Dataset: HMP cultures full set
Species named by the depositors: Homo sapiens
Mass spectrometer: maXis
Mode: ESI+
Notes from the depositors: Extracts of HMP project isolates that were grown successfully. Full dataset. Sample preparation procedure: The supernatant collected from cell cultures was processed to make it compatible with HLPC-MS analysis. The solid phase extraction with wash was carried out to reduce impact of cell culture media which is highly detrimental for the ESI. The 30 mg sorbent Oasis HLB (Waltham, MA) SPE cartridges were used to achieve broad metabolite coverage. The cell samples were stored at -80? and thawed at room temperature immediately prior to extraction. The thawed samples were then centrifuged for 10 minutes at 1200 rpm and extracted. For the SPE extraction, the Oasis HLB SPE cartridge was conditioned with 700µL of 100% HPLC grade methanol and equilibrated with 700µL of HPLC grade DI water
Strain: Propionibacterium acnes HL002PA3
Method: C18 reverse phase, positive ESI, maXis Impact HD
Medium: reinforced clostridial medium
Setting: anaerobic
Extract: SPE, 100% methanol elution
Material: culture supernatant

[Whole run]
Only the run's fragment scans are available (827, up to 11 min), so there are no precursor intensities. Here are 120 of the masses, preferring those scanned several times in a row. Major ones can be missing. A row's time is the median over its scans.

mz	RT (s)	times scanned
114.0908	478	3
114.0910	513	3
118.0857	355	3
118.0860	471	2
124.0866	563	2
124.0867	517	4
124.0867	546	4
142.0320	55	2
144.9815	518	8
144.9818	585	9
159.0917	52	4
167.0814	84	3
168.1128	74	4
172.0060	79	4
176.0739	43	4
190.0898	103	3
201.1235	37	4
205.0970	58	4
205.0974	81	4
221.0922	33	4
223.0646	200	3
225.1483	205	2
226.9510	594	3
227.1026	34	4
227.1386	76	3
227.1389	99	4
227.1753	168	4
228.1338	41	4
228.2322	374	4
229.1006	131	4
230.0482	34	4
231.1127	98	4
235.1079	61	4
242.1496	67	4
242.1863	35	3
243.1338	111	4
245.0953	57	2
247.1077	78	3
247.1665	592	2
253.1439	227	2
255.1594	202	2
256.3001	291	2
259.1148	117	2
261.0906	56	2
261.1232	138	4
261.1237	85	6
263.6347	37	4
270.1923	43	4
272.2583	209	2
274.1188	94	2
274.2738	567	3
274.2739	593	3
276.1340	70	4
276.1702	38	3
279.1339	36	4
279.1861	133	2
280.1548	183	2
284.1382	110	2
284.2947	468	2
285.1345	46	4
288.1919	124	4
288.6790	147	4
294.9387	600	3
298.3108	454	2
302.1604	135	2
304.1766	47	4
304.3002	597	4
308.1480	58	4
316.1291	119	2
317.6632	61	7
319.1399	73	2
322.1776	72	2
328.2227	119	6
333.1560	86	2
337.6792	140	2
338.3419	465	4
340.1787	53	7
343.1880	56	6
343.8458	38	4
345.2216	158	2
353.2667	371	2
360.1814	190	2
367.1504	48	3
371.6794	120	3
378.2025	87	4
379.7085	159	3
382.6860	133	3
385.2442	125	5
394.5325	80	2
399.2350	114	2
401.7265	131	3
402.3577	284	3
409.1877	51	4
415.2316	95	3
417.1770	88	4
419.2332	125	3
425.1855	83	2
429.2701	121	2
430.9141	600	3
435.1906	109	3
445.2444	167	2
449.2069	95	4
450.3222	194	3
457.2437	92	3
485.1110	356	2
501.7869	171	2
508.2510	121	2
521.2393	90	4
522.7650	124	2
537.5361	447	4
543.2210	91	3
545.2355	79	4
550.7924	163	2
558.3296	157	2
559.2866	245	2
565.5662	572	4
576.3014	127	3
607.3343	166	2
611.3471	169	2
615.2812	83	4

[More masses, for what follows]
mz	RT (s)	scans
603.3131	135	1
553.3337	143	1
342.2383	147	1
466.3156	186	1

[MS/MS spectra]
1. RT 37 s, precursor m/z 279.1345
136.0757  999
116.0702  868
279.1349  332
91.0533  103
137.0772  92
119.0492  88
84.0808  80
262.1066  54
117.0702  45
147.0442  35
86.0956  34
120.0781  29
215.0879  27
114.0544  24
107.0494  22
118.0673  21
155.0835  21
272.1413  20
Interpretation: Neutral formula C14H18N2O4 ([M+H]+); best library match tyrosyl-proline, SMILES NC(Cc1ccc(O)cc1)C(=O)N1CCCC1C(=O)O. Stereochemistry is not determined.
Peak assignments: 279.1349 = C14H19N2O4+ precursor; 262.1066 = C14H16NO4+; 147.0442 = C9H7O2+; 136.0757 = C8H10NO+ tyrosine immonium; 119.0492 = C8H7O+; 117.0702 = C9H9+; 116.0702 = C5H10NO2+ from *N1CCCC1C(=O)O; 114.0544 = C5H8NO2+ from *N1CCCC1C(=O)O; 91.0533 = C7H7+ benzyl/tropylium; 86.0956 = C5H12N+; 84.0808 = C5H10N+

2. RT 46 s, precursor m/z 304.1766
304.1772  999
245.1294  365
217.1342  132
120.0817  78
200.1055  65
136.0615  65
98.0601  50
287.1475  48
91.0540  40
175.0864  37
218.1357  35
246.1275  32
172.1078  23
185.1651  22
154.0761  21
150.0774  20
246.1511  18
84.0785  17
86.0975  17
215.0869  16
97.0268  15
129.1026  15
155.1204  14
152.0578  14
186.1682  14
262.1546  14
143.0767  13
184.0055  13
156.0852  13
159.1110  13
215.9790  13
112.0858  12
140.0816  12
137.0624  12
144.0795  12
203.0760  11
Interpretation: Likely N=C(N)NCCCC1NC(=O)C(Cc2ccccc2)NC1=O or a close isomer (C15H21N5O2, [M+H]+). Confidence 0.76. Class: Carboxylic acids and derivatives.
Peak assignments: 304.1772 = C15H22N5O2+ precursor; 287.1475 = C15H19N4O2+; 245.1294 = C14H17N2O2+; 217.1342 = C13H17N2O+; 200.1055 = C13H14NO+; 175.0864 = C10H11N2O+; 172.1078 = C7H14N3O2+; 150.0774 = C6H8N5+; 136.0615 = C5H6N5+; 129.1026 = C6H13N2O+; 98.0601 = C5H8NO+; 91.0540 = C7H7+

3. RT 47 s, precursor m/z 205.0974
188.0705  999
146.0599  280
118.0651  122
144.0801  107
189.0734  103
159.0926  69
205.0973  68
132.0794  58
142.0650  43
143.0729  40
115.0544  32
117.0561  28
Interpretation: [M+H]+ of Tryptophan (C11H12N2O2); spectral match. NC(Cc1c[nH]c2ccccc12)C(=O)O The isomer O=C(O)CNCc1c[nH]c2ccccc12 fits about as well.
Peak assignments: 205.0973 = C11H13N2O2+ precursor; 188.0705 = C11H10NO2+; 146.0599 = C9H8NO+; 144.0801 = C10H10N+; 142.0650 = C10H8N+; 132.0794 = C9H10N+; 118.0651 = C8H8N+; 115.0544 = C9H7+

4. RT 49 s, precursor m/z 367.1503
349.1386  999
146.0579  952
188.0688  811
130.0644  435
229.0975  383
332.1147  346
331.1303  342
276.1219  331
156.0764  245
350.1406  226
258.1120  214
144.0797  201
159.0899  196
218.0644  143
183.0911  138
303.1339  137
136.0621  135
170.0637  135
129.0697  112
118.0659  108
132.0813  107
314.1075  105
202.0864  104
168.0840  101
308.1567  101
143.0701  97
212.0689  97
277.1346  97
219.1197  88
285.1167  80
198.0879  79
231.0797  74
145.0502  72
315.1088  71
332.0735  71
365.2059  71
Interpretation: Likely 1-beta-D-Glucopyranosyl-L-tryptophan, NC(Cc1cn(C2OC(CO)C(O)C(O)C2O)c2ccccc12)C(=O)O or a close isomer (C17H22N2O7, [M+H]+). Confidence 0.82.
Peak assignments: 349.1386 = C17H21N2O6+; 331.1303 = C17H19N2O5+; 314.1075 = C13H18N2O7+•; 303.1339 = C16H19N2O4+; 276.1219 = C15H18NO4+; 258.1120 = C15H16NO3+; 229.0975 = C13H13N2O2+; 218.0644 = C8H12NO6+; 202.0864 = C12H12NO2+; 188.0688 = C11H10NO2+; 183.0911 = C12H11N2+; 145.0502 = C6H9O4+; 144.0797 = C10H10N+; 143.0701 = C7H11O3+; 136.0621 = C7H8N2O+•; 132.0813 = C9H10N+; 130.0644 = C9H8N+; 129.0697 = C10H9+; 118.0659 = C8H8N+

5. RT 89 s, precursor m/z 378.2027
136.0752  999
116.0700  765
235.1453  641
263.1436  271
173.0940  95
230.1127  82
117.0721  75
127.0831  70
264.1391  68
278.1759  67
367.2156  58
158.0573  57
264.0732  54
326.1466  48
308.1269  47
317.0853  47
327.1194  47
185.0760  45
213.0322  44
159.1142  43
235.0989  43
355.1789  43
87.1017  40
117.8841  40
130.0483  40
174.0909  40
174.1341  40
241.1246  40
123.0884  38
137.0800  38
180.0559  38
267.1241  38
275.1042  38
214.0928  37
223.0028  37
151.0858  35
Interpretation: Likely Tyr-Val-Pro, CC(C)C(NC(=O)C(N)Cc1ccc(O)cc1)C(=O)N1CCCC1C(=O)O or a close isomer (C19H27N3O5, [M+H]+). Confidence 0.74.
Peak assignments: 326.1466 = C18H20N3O3+; 278.1759 = C16H24NO3+; 264.1391 = C18H18NO+; 230.1127 = C9H16N3O4+; 136.0752 = C8H10NO+; 116.0700 = C5H10NO2+

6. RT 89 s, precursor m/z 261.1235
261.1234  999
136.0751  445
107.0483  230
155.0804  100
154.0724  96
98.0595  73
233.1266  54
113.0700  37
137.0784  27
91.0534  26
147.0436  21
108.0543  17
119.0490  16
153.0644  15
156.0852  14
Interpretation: C14H16N2O3, seen as [M+H]+. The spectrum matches cyclo(tyrosyl-prolyl), c1cc(O)ccc1CC1N=C(O)C2CCCN2C1=O (MSI level 2). Stereochemistry is not determined.
Peak assignments: 261.1234 = C14H17N2O3+ precursor; 233.1266 = C13H17N2O2+; 155.0804 = C7H11N2O2+ from *C1N=C(O)C2CCCN2C1=O; 154.0724 = C7H10N2O2+•; 153.0644 = C7H9N2O2+ from *C1N=C(O)C2CCCN2C1=O; 147.0436 = C9H7O2+; 136.0751 = C8H10NO+ tyrosine immonium; 119.0490 = C8H7O+; 113.0700 = C5H9N2O+; 107.0483 = C7H7O+ hydroxybenzyl; 98.0595 = C5H8NO+; 91.0534 = C7H7+ benzyl/tropylium

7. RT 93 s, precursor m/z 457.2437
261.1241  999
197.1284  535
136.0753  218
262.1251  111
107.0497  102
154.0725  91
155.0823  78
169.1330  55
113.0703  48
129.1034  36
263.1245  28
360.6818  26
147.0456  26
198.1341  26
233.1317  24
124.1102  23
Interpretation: [M+H]+ of C24H32N4O5; a weak lead is Mabetailiamide, CC(C)C1NC(=O)C2CCCN2C(=O)C(Cc2ccc(O)cc2)NC(=O)C2CCCN2C1=O or something close to it. Confidence 0.58.
Peak assignments: 261.1241 = C14H17N2O3+; 197.1284 = C10H17N2O2+; 169.1330 = C9H17N2O+; 155.0823 = C7H11N2O2+; 136.0753 = C8H10NO+; 113.0703 = C5H9N2O+; 107.0497 = C7H7O+

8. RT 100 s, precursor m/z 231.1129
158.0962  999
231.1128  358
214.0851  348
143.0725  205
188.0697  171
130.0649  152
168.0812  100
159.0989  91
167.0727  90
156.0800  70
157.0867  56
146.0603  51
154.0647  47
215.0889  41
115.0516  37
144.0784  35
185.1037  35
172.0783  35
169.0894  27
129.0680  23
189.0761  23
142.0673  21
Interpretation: Tetrahydroharman-3-carboxylic acid, C13H14N2O2, [M+H]+, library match (level 2). SMILES CC1NC(C(=O)O)Cc2c1[nH]c1ccccc21.
Peak assignments: 231.1128 = C13H15N2O2+ precursor; 214.0851 = C13H12NO2+; 188.0697 = C11H10NO2+; 168.0812 = C12H10N+; 158.0962 = C11H12N+; 156.0800 = C11H10N+; 154.0647 = C11H8N+; 146.0603 = C9H8NO+; 143.0725 = C10H9N+•; 130.0649 = C9H8N+ indolylmethyl (quinolinium)

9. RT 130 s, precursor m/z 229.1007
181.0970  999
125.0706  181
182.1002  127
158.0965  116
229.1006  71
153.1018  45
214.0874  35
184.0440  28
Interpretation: [M+H]+ of C10H16N2O2S; a weak lead is cyclo(methionylpropyl), CSCCC1NC(=O)C2CCCN2C1=O or something close to it. Confidence 0.64.
Peak assignments: 229.1006 = C10H17N2O2S+ precursor; 181.0970 = C9H13N2O2+; 153.1018 = C8H13N2O+; 125.0706 = C6H9N2O+

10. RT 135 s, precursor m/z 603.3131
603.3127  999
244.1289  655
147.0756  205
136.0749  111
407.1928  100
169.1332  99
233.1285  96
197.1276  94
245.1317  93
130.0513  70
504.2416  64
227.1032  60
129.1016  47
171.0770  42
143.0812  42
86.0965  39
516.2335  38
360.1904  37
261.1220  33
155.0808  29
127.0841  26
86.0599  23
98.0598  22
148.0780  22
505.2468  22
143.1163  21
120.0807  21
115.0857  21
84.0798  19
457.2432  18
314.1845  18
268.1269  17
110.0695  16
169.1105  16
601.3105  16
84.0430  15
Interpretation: Likely CC(C)C(N)C(=O)N1CCCC1C(=O)NC(Cc1ccc(O)cc1)C(=O)N1CCCC1C(=O)NC(CCC(N)=O)C(=O)O or a close isomer (C29H42N6O8, [M+H]+). Confidence 0.75. Class: Polypeptides.
Peak assignments: 516.2335 = C26H34N3O8+; 504.2416 = C24H34N5O7+; 360.1904 = C19H26N3O4+; 261.1220 = C14H17N2O3+; 244.1289 = C10H18N3O4+; 233.1285 = C13H17N2O2+; 197.1276 = C10H17N2O2+; 171.0770 = C7H11N2O3+; 169.1332 = C9H17N2O+; 155.0808 = C7H11N2O2+; 147.0756 = C5H11N2O3+; 143.0812 = C6H11N2O2+; 136.0749 = C8H10NO+; 130.0513 = C8H6N2+•; 129.1016 = C6H13N2O+; 86.0965 = C5H12N+

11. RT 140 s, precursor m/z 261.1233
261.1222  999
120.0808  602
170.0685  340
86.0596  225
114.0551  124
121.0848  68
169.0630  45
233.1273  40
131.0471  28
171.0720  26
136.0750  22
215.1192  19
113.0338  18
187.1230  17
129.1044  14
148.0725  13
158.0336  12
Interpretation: [M+H]+ of C14H16N2O3. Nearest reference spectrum cyclo(Phe-4-Hyp), O=C1NC(Cc2ccccc2)C(=O)N2CC(O)CC12; the fit is partial, so an isomer is as likely.
Peak assignments: 261.1222 = C14H17N2O3+ precursor; 233.1273 = C13H17N2O2+; 187.1230 = C12H15N2+; 170.0685 = C7H10N2O3+•; 120.0808 = C8H10N+; 114.0551 = C5H8NO2+

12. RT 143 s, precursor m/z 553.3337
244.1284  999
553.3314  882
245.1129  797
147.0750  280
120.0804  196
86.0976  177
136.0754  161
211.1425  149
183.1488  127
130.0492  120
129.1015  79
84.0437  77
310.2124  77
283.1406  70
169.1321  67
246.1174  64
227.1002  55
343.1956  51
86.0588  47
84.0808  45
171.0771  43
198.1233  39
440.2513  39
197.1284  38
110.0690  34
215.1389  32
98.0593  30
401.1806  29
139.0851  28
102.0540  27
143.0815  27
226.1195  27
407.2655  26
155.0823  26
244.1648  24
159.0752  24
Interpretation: [M+H]+ of C26H44N6O7; a weak lead is CC(C)CC(N)C(=O)N1CCCC1C(=O)NC(C(=O)N1CCCC1C(=O)NC(CCC(N)=O)C(=O)O)C(C)C or something close to it. Confidence 0.57.
Peak assignments: 553.3314 = C26H45N6O7+ precursor; 343.1956 = C15H27N4O5+; 310.2124 = C16H28N3O3+; 244.1284 = C10H18N3O4+; 211.1425 = C11H19N2O2+; 183.1488 = C10H19N2O+; 171.0771 = C7H11N2O3+; 169.1321 = C9H17N2O+; 136.0754 = C8H10NO+; 130.0492 = C5H8NO3+; 129.1015 = C6H13N2O+; 120.0804 = C8H10N+; 86.0588 = C4H8NO+; 84.0808 = C5H10N+; 84.0437 = C4H6NO+

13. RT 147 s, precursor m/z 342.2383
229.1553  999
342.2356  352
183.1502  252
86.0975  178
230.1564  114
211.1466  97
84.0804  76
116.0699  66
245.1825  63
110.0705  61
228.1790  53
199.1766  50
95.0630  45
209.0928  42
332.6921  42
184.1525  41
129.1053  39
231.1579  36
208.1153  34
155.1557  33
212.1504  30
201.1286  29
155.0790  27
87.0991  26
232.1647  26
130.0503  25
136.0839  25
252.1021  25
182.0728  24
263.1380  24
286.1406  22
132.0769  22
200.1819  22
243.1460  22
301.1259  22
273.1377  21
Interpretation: [M+H]+ of C17H31N3O4; a weak lead is diprotin A, CCC(C)C(N)C(=O)N1CCCC1C(=O)NC(C(=O)O)C(C)CC or something close to it. This scan alone may not settle the call. Confidence 0.58.
Candidates for C17H31N3O4 [M+H]+, with the chance of each: 14% diprotin A, CCC(C)C(N)C(=O)N1CCCC1C(=O)NC(C(=O)O)C(C)CC; 86% not listed
Peak assignments: 342.2356 = C17H32N3O4+ precursor; 229.1553 = C11H21N2O3+; 211.1466 = C16H19+; 116.0699 = C5H10NO2+; 110.0705 = C5H8N3+; 84.0804 = C5H10N+

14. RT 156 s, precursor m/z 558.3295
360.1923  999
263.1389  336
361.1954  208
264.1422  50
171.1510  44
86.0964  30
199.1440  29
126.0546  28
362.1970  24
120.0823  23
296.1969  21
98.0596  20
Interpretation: Likely CC(C)C(N)C(=O)NC(C(=O)N1CCCC1C(=O)N1CCCC1C(=O)NC(Cc1ccccc1)C(=O)O)C(C)C or a close isomer (C29H43N5O6, [M+H]+). Confidence 0.78. Class: Polypeptides.
Peak assignments: 360.1923 = C19H26N3O4+; 263.1389 = C14H19N2O3+

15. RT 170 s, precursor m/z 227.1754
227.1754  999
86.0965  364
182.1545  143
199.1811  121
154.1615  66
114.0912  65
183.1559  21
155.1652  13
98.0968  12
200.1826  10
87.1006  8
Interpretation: [M+H]+ of C12H22N2O2; a weak lead is Cyclo(L-leucyl-leucyl), CC(C)CC1NC(=O)C(CC(C)C)NC1=O or something close to it. Confidence 0.51.
Peak assignments: 227.1754 = C12H23N2O2+ precursor; 199.1811 = C11H23N2O+; 182.1545 = C11H20NO+; 114.0912 = C6H12NO+; 86.0965 = C5H12N+

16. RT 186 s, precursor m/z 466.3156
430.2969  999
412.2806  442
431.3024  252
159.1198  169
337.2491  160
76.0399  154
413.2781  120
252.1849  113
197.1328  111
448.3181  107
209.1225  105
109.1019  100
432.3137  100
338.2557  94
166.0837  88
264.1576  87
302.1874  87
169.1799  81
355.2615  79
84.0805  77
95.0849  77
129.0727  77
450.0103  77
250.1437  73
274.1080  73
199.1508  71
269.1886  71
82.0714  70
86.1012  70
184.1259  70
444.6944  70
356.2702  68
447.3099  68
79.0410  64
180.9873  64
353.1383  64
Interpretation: [M+H]+ of C26H43NO6; best candidate, uncertain: glycohyocholic acid, CC(CCC(=O)NCC(=O)O)C1CCC2C3C(O)C(O)C4CC(O)CCC4(C)C3CCC12C. Confidence 0.50. Class: Steroids and steroid derivatives.
Candidates for C26H43NO6 [M+H]+, with the chance of each: 50% glycohyocholic acid, CC(CCC(=O)NCC(=O)O)C1CCC2C3C(O)C(O)C4CC(O)CCC4(C)C3CCC12C; 7% CC(CCC(=O)NCC(=O)O)C1CCC2C3(O)CCC4CC(O)CCC4(C)C3CC(O)C12C; 5% glycocholic acid, CC(CCC(=O)NCC(=O)O)C1CCC2C3C(O)CC4CC(O)CCC4(C)C3CC(O)C12C; 4% CC12CCC3C(CCC4CCC(O)C(O)C43C)C1CCC2C(CO)CCC(=O)NCC(=O)O; 3% CC(CCC(=O)NCC(=O)O)C1CCC2C3CC(O)C4(O)CC(O)CCC4(C)C3CCC12C; 31% not listed
Peak assignments: 430.2969 = C26H40NO4+; 413.2781 = C22H39NO6+•; 355.2615 = C24H35O2+; 337.2491 = C24H33O+; 264.1576 = C15H22NO3+; 252.1849 = C19H24+•; 250.1437 = C14H20NO3+; 197.1328 = C15H17+; 109.1019 = C8H13+; 95.0849 = C7H11+; 84.0805 = C5H10N+; 76.0399 = C2H6NO2+

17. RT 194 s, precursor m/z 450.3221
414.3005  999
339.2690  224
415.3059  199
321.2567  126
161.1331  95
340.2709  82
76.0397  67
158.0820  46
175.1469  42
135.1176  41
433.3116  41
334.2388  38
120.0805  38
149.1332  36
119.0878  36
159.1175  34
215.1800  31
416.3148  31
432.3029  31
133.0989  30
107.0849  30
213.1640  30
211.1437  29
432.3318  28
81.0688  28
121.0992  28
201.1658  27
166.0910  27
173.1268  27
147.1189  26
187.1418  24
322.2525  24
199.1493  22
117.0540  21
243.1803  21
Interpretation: [M+H]+ of C26H43NO5. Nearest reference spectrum Glycoursodeoxycholic acid, CC(CCC(=O)NCC(=O)O)C1CCC2C3C(O)CC4CC(O)CCC4(C)C3CCC12C; the fit is partial, so an isomer is as likely. Alternative with the same formula: glycodeoxycholic acid (CC(CCC(=O)NCC(=O)O)C1CCC2C3CCC4CC(O)CCC4(C)C3CC(O)C12C).
Peak assignments: 414.3005 = C26H40NO3+; 339.2690 = C24H35O+; 321.2567 = C24H33+; 215.1800 = C16H23+; 213.1640 = C16H21+; 175.1469 = C13H19+; 161.1331 = C12H17+; 159.1175 = C12H15+; 149.1332 = C11H17+; 135.1176 = C10H15+; 107.0849 = C8H11+; 81.0688 = C6H9+; 76.0397 = C2H6NO2+

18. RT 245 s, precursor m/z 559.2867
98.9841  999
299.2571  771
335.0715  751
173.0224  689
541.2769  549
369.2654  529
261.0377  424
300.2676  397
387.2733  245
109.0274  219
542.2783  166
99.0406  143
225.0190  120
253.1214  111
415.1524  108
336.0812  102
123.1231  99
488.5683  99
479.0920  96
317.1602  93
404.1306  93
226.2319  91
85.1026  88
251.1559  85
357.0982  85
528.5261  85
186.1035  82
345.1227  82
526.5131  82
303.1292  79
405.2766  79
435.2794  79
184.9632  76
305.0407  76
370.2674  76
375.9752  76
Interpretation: Likely the lipid LPI 15:0 (C24H47O12P, [M+H]+). Confidence 0.73.
Peak assignments: 541.2769 = C24H46O11P+; 405.2766 = C21H42O5P+; 387.2733 = C21H39O6+; 335.0715 = C9H20O11P+; 317.1602 = C15H25O7+; 305.0407 = C11H14O8P+; 299.2571 = C18H35O3+; 253.1214 = C17H17O2+; 109.0274 = C6H5O2+; 98.9841 = H4O4P+

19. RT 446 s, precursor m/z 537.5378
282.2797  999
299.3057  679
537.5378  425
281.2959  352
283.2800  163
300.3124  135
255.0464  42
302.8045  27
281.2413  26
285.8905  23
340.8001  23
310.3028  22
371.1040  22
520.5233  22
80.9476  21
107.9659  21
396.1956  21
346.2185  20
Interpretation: [M+H]+ of C34H68N2O2; a weak lead is N-[2-(hexadecanoylamino)ethyl]hexadecanamide, CCCCCCCCCCCCCCCC(=O)NCCNC(=O)CCCCCCCCCCCCCCC or something close to it. Confidence 0.66.
Peak assignments: 537.5378 = C34H69N2O2+ precursor; 299.3057 = C18H39N2O+; 282.2797 = C18H36NO+; 281.2959 = C18H37N2+

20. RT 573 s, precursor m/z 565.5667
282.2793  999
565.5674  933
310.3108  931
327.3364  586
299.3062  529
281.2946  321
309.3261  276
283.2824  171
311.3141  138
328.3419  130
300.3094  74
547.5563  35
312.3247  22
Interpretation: Likely N-[2-(hexadecanoylamino)ethyl]octadecanamide, CCCCCCCCCCCCCCCCCC(=O)NCCNC(=O)CCCCCCCCCCCCCCC or a close isomer (C36H72N2O2, [M+H]+). Confidence 0.73.
Peak assignments: 565.5674 = C36H73N2O2+ precursor; 327.3364 = C20H43N2O+; 310.3108 = C20H40NO+; 309.3261 = C20H41N2+; 299.3062 = C18H39N2O+; 282.2793 = C18H36NO+; 281.2946 = C18H37N2+

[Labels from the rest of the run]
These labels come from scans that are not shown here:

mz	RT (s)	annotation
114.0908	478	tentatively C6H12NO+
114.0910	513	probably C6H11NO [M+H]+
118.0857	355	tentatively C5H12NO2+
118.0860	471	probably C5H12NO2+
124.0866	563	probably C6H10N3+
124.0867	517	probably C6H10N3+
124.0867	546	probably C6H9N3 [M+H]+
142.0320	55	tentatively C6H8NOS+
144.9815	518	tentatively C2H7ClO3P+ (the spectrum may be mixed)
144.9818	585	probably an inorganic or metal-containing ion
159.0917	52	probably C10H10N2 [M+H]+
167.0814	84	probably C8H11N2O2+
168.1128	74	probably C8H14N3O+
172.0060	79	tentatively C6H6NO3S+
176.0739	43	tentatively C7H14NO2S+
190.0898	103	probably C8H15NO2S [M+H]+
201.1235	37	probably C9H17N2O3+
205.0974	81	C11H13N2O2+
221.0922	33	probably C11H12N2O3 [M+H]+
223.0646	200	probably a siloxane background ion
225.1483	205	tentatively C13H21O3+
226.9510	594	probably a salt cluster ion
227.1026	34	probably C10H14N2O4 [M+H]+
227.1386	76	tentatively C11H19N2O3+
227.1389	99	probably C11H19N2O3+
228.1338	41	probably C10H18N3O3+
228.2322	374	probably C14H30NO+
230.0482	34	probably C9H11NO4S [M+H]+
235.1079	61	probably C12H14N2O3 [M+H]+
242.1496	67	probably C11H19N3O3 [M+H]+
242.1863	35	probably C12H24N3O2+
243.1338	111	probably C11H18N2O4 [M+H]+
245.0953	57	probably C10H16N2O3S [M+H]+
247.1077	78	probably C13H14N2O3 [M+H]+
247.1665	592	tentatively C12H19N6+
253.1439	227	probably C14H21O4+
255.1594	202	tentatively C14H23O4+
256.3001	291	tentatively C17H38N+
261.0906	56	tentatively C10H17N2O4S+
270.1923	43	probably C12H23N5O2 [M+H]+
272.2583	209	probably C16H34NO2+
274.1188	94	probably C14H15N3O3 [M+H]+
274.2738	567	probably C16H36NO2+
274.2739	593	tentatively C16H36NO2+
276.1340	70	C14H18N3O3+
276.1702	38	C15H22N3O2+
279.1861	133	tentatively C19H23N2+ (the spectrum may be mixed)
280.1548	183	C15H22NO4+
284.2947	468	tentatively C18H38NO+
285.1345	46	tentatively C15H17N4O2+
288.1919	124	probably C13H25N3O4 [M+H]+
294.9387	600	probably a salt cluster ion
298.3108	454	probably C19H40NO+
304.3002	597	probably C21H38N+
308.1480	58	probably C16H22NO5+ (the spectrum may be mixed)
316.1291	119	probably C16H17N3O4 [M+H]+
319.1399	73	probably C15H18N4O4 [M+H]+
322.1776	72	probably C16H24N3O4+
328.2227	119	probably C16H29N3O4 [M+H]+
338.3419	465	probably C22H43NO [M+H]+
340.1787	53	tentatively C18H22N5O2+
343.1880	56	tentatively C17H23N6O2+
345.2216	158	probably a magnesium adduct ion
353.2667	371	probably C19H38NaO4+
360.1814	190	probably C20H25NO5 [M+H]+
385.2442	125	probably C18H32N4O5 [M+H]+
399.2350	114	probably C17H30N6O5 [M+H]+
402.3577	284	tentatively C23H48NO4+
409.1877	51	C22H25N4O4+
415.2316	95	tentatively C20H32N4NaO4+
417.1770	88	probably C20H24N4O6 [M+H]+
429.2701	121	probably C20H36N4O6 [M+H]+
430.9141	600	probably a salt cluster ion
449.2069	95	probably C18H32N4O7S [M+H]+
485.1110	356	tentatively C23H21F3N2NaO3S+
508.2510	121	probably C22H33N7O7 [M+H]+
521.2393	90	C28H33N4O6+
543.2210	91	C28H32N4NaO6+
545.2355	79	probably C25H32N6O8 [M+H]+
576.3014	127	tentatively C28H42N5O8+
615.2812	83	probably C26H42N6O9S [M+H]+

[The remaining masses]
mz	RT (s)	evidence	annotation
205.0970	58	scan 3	putatively Tryptophan or an isomer, C11H12N2O2 [M+H]+
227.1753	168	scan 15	tentatively Cyclo(L-leucyl-leucyl) or an isomer, C12H22N2O2 [M+H]+
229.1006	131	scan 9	tentatively cyclo(methionylpropyl) or an isomer, C10H16N2O2S [M+H]+
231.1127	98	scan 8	putatively Tetrahydroharman-3-carboxylic acid, C13H14N2O2 [M+H]+
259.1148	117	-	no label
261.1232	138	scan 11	tentatively cyclo(Phe-4-Hyp) or an isomer, C14H16N2O3 [M+H]+
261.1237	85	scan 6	putatively cyclo(tyrosyl-prolyl), C14H16N2O3 [M+H]+
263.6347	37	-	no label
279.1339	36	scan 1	putatively tyrosyl-proline, C14H18N2O4 [M+H]+
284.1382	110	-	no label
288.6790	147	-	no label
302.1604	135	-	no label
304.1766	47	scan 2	likely N=C(N)NCCCC1NC(=O)C(Cc2ccccc2)NC1=O or an isomer, C15H21N5O2 [M+H]+
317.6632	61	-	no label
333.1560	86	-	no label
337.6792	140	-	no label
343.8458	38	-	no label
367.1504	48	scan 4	likely 1-beta-D-Glucopyranosyl-L-tryptophan or an isomer, C17H22N2O7 [M+H]+
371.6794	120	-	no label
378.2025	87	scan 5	likely Tyr-Val-Pro or an isomer, C19H27N3O5 [M+H]+
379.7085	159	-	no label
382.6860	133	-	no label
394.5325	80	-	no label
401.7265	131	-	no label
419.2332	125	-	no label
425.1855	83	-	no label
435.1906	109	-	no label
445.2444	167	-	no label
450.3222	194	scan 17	tentatively Glycoursodeoxycholic acid or an isomer, C26H43NO5 [M+H]+
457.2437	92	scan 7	tentatively Mabetailiamide or an isomer, C24H32N4O5 [M+H]+
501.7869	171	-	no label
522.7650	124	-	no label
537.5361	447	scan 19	tentatively N-[2-(hexadecanoylamino)ethyl]hexadecanamide or an isomer, C34H68N2O2 [M+H]+, usually a lab contaminant
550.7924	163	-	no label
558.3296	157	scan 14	likely CC(C)C(N)C(=O)NC(C(=O)N1CCCC1C(=O)N1CCCC1C(=O)NC(Cc1ccccc1)C(=O)O)C(C)C or an isomer, C29H43N5O6 [M+H]+
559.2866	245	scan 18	likely LPI 15:0, C24H47O12P [M+H]+
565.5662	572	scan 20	likely N-[2-(hexadecanoylamino)ethyl]octadecanamide or an isomer, C36H72N2O2 [M+H]+, usually a lab contaminant
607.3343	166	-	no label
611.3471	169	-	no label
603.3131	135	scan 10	likely CC(C)C(N)C(=O)N1CCCC1C(=O)NC(Cc1ccc(O)cc1)C(=O)N1CCCC1C(=O)NC(CCC(N)=O)C(=O)O or an isomer, C29H42N6O8 [M+H]+
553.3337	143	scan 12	tentatively CC(C)CC(N)C(=O)N1CCCC1C(=O)NC(C(=O)N1CCCC1C(=O)NC(CCC(N)=O)C(=O)O)C(C)C or an isomer, C26H44N6O7 [M+H]+
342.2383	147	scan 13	tentatively diprotin A or an isomer, C17H31N3O4 [M+H]+
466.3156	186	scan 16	tentatively glycohyocholic acid, C26H43NO6 [M+H]+

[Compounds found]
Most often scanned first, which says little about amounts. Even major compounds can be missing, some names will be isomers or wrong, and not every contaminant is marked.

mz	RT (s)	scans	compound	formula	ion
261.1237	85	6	putatively cyclo(tyrosyl-prolyl)	C14H16N2O3	[M+H]+
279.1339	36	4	putatively tyrosyl-proline	C14H18N2O4	[M+H]+
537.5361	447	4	tentatively N-[2-(hexadecanoylamino)ethyl]hexadecanamide or an isomer, usually a lab contaminant	C34H68N2O2	[M+H]+
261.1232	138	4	tentatively cyclo(Phe-4-Hyp) or an isomer	C14H16N2O3	[M+H]+
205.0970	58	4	putatively Tryptophan or an isomer	C11H12N2O2	[M+H]+
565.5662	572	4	likely N-[2-(hexadecanoylamino)ethyl]octadecanamide or an isomer, usually a lab contaminant	C36H72N2O2	[M+H]+
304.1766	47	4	likely N=C(N)NCCCC1NC(=O)C(Cc2ccccc2)NC1=O or an isomer	C15H21N5O2	[M+H]+
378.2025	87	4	likely Tyr-Val-Pro or an isomer	C19H27N3O5	[M+H]+
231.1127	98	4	putatively Tetrahydroharman-3-carboxylic acid	C13H14N2O2	[M+H]+
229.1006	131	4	tentatively cyclo(methionylpropyl) or an isomer	C10H16N2O2S	[M+H]+
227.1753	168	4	tentatively Cyclo(L-leucyl-leucyl) or an isomer	C12H22N2O2	[M+H]+
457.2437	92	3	tentatively Mabetailiamide or an isomer	C24H32N4O5	[M+H]+
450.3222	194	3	tentatively Glycoursodeoxycholic acid or an isomer	C26H43NO5	[M+H]+
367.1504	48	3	likely 1-beta-D-Glucopyranosyl-L-tryptophan or an isomer	C17H22N2O7	[M+H]+
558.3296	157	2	likely CC(C)C(N)C(=O)NC(C(=O)N1CCCC1C(=O)N1CCCC1C(=O)NC(Cc1ccccc1)C(=O)O)C(C)C or an isomer	C29H43N5O6	[M+H]+
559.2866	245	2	likely LPI 15:0	C24H47O12P	[M+H]+
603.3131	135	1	likely CC(C)C(N)C(=O)N1CCCC1C(=O)NC(Cc1ccc(O)cc1)C(=O)N1CCCC1C(=O)NC(CCC(N)=O)C(=O)O or an isomer	C29H42N6O8	[M+H]+
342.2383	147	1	tentatively diprotin A or an isomer	C17H31N3O4	[M+H]+
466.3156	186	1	tentatively glycohyocholic acid	C26H43NO6	[M+H]+
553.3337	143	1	tentatively CC(C)CC(N)C(=O)N1CCCC1C(=O)NC(C(=O)N1CCCC1C(=O)NC(CCC(N)=O)C(=O)O)C(C)C or an isomer	C26H44N6O7	[M+H]+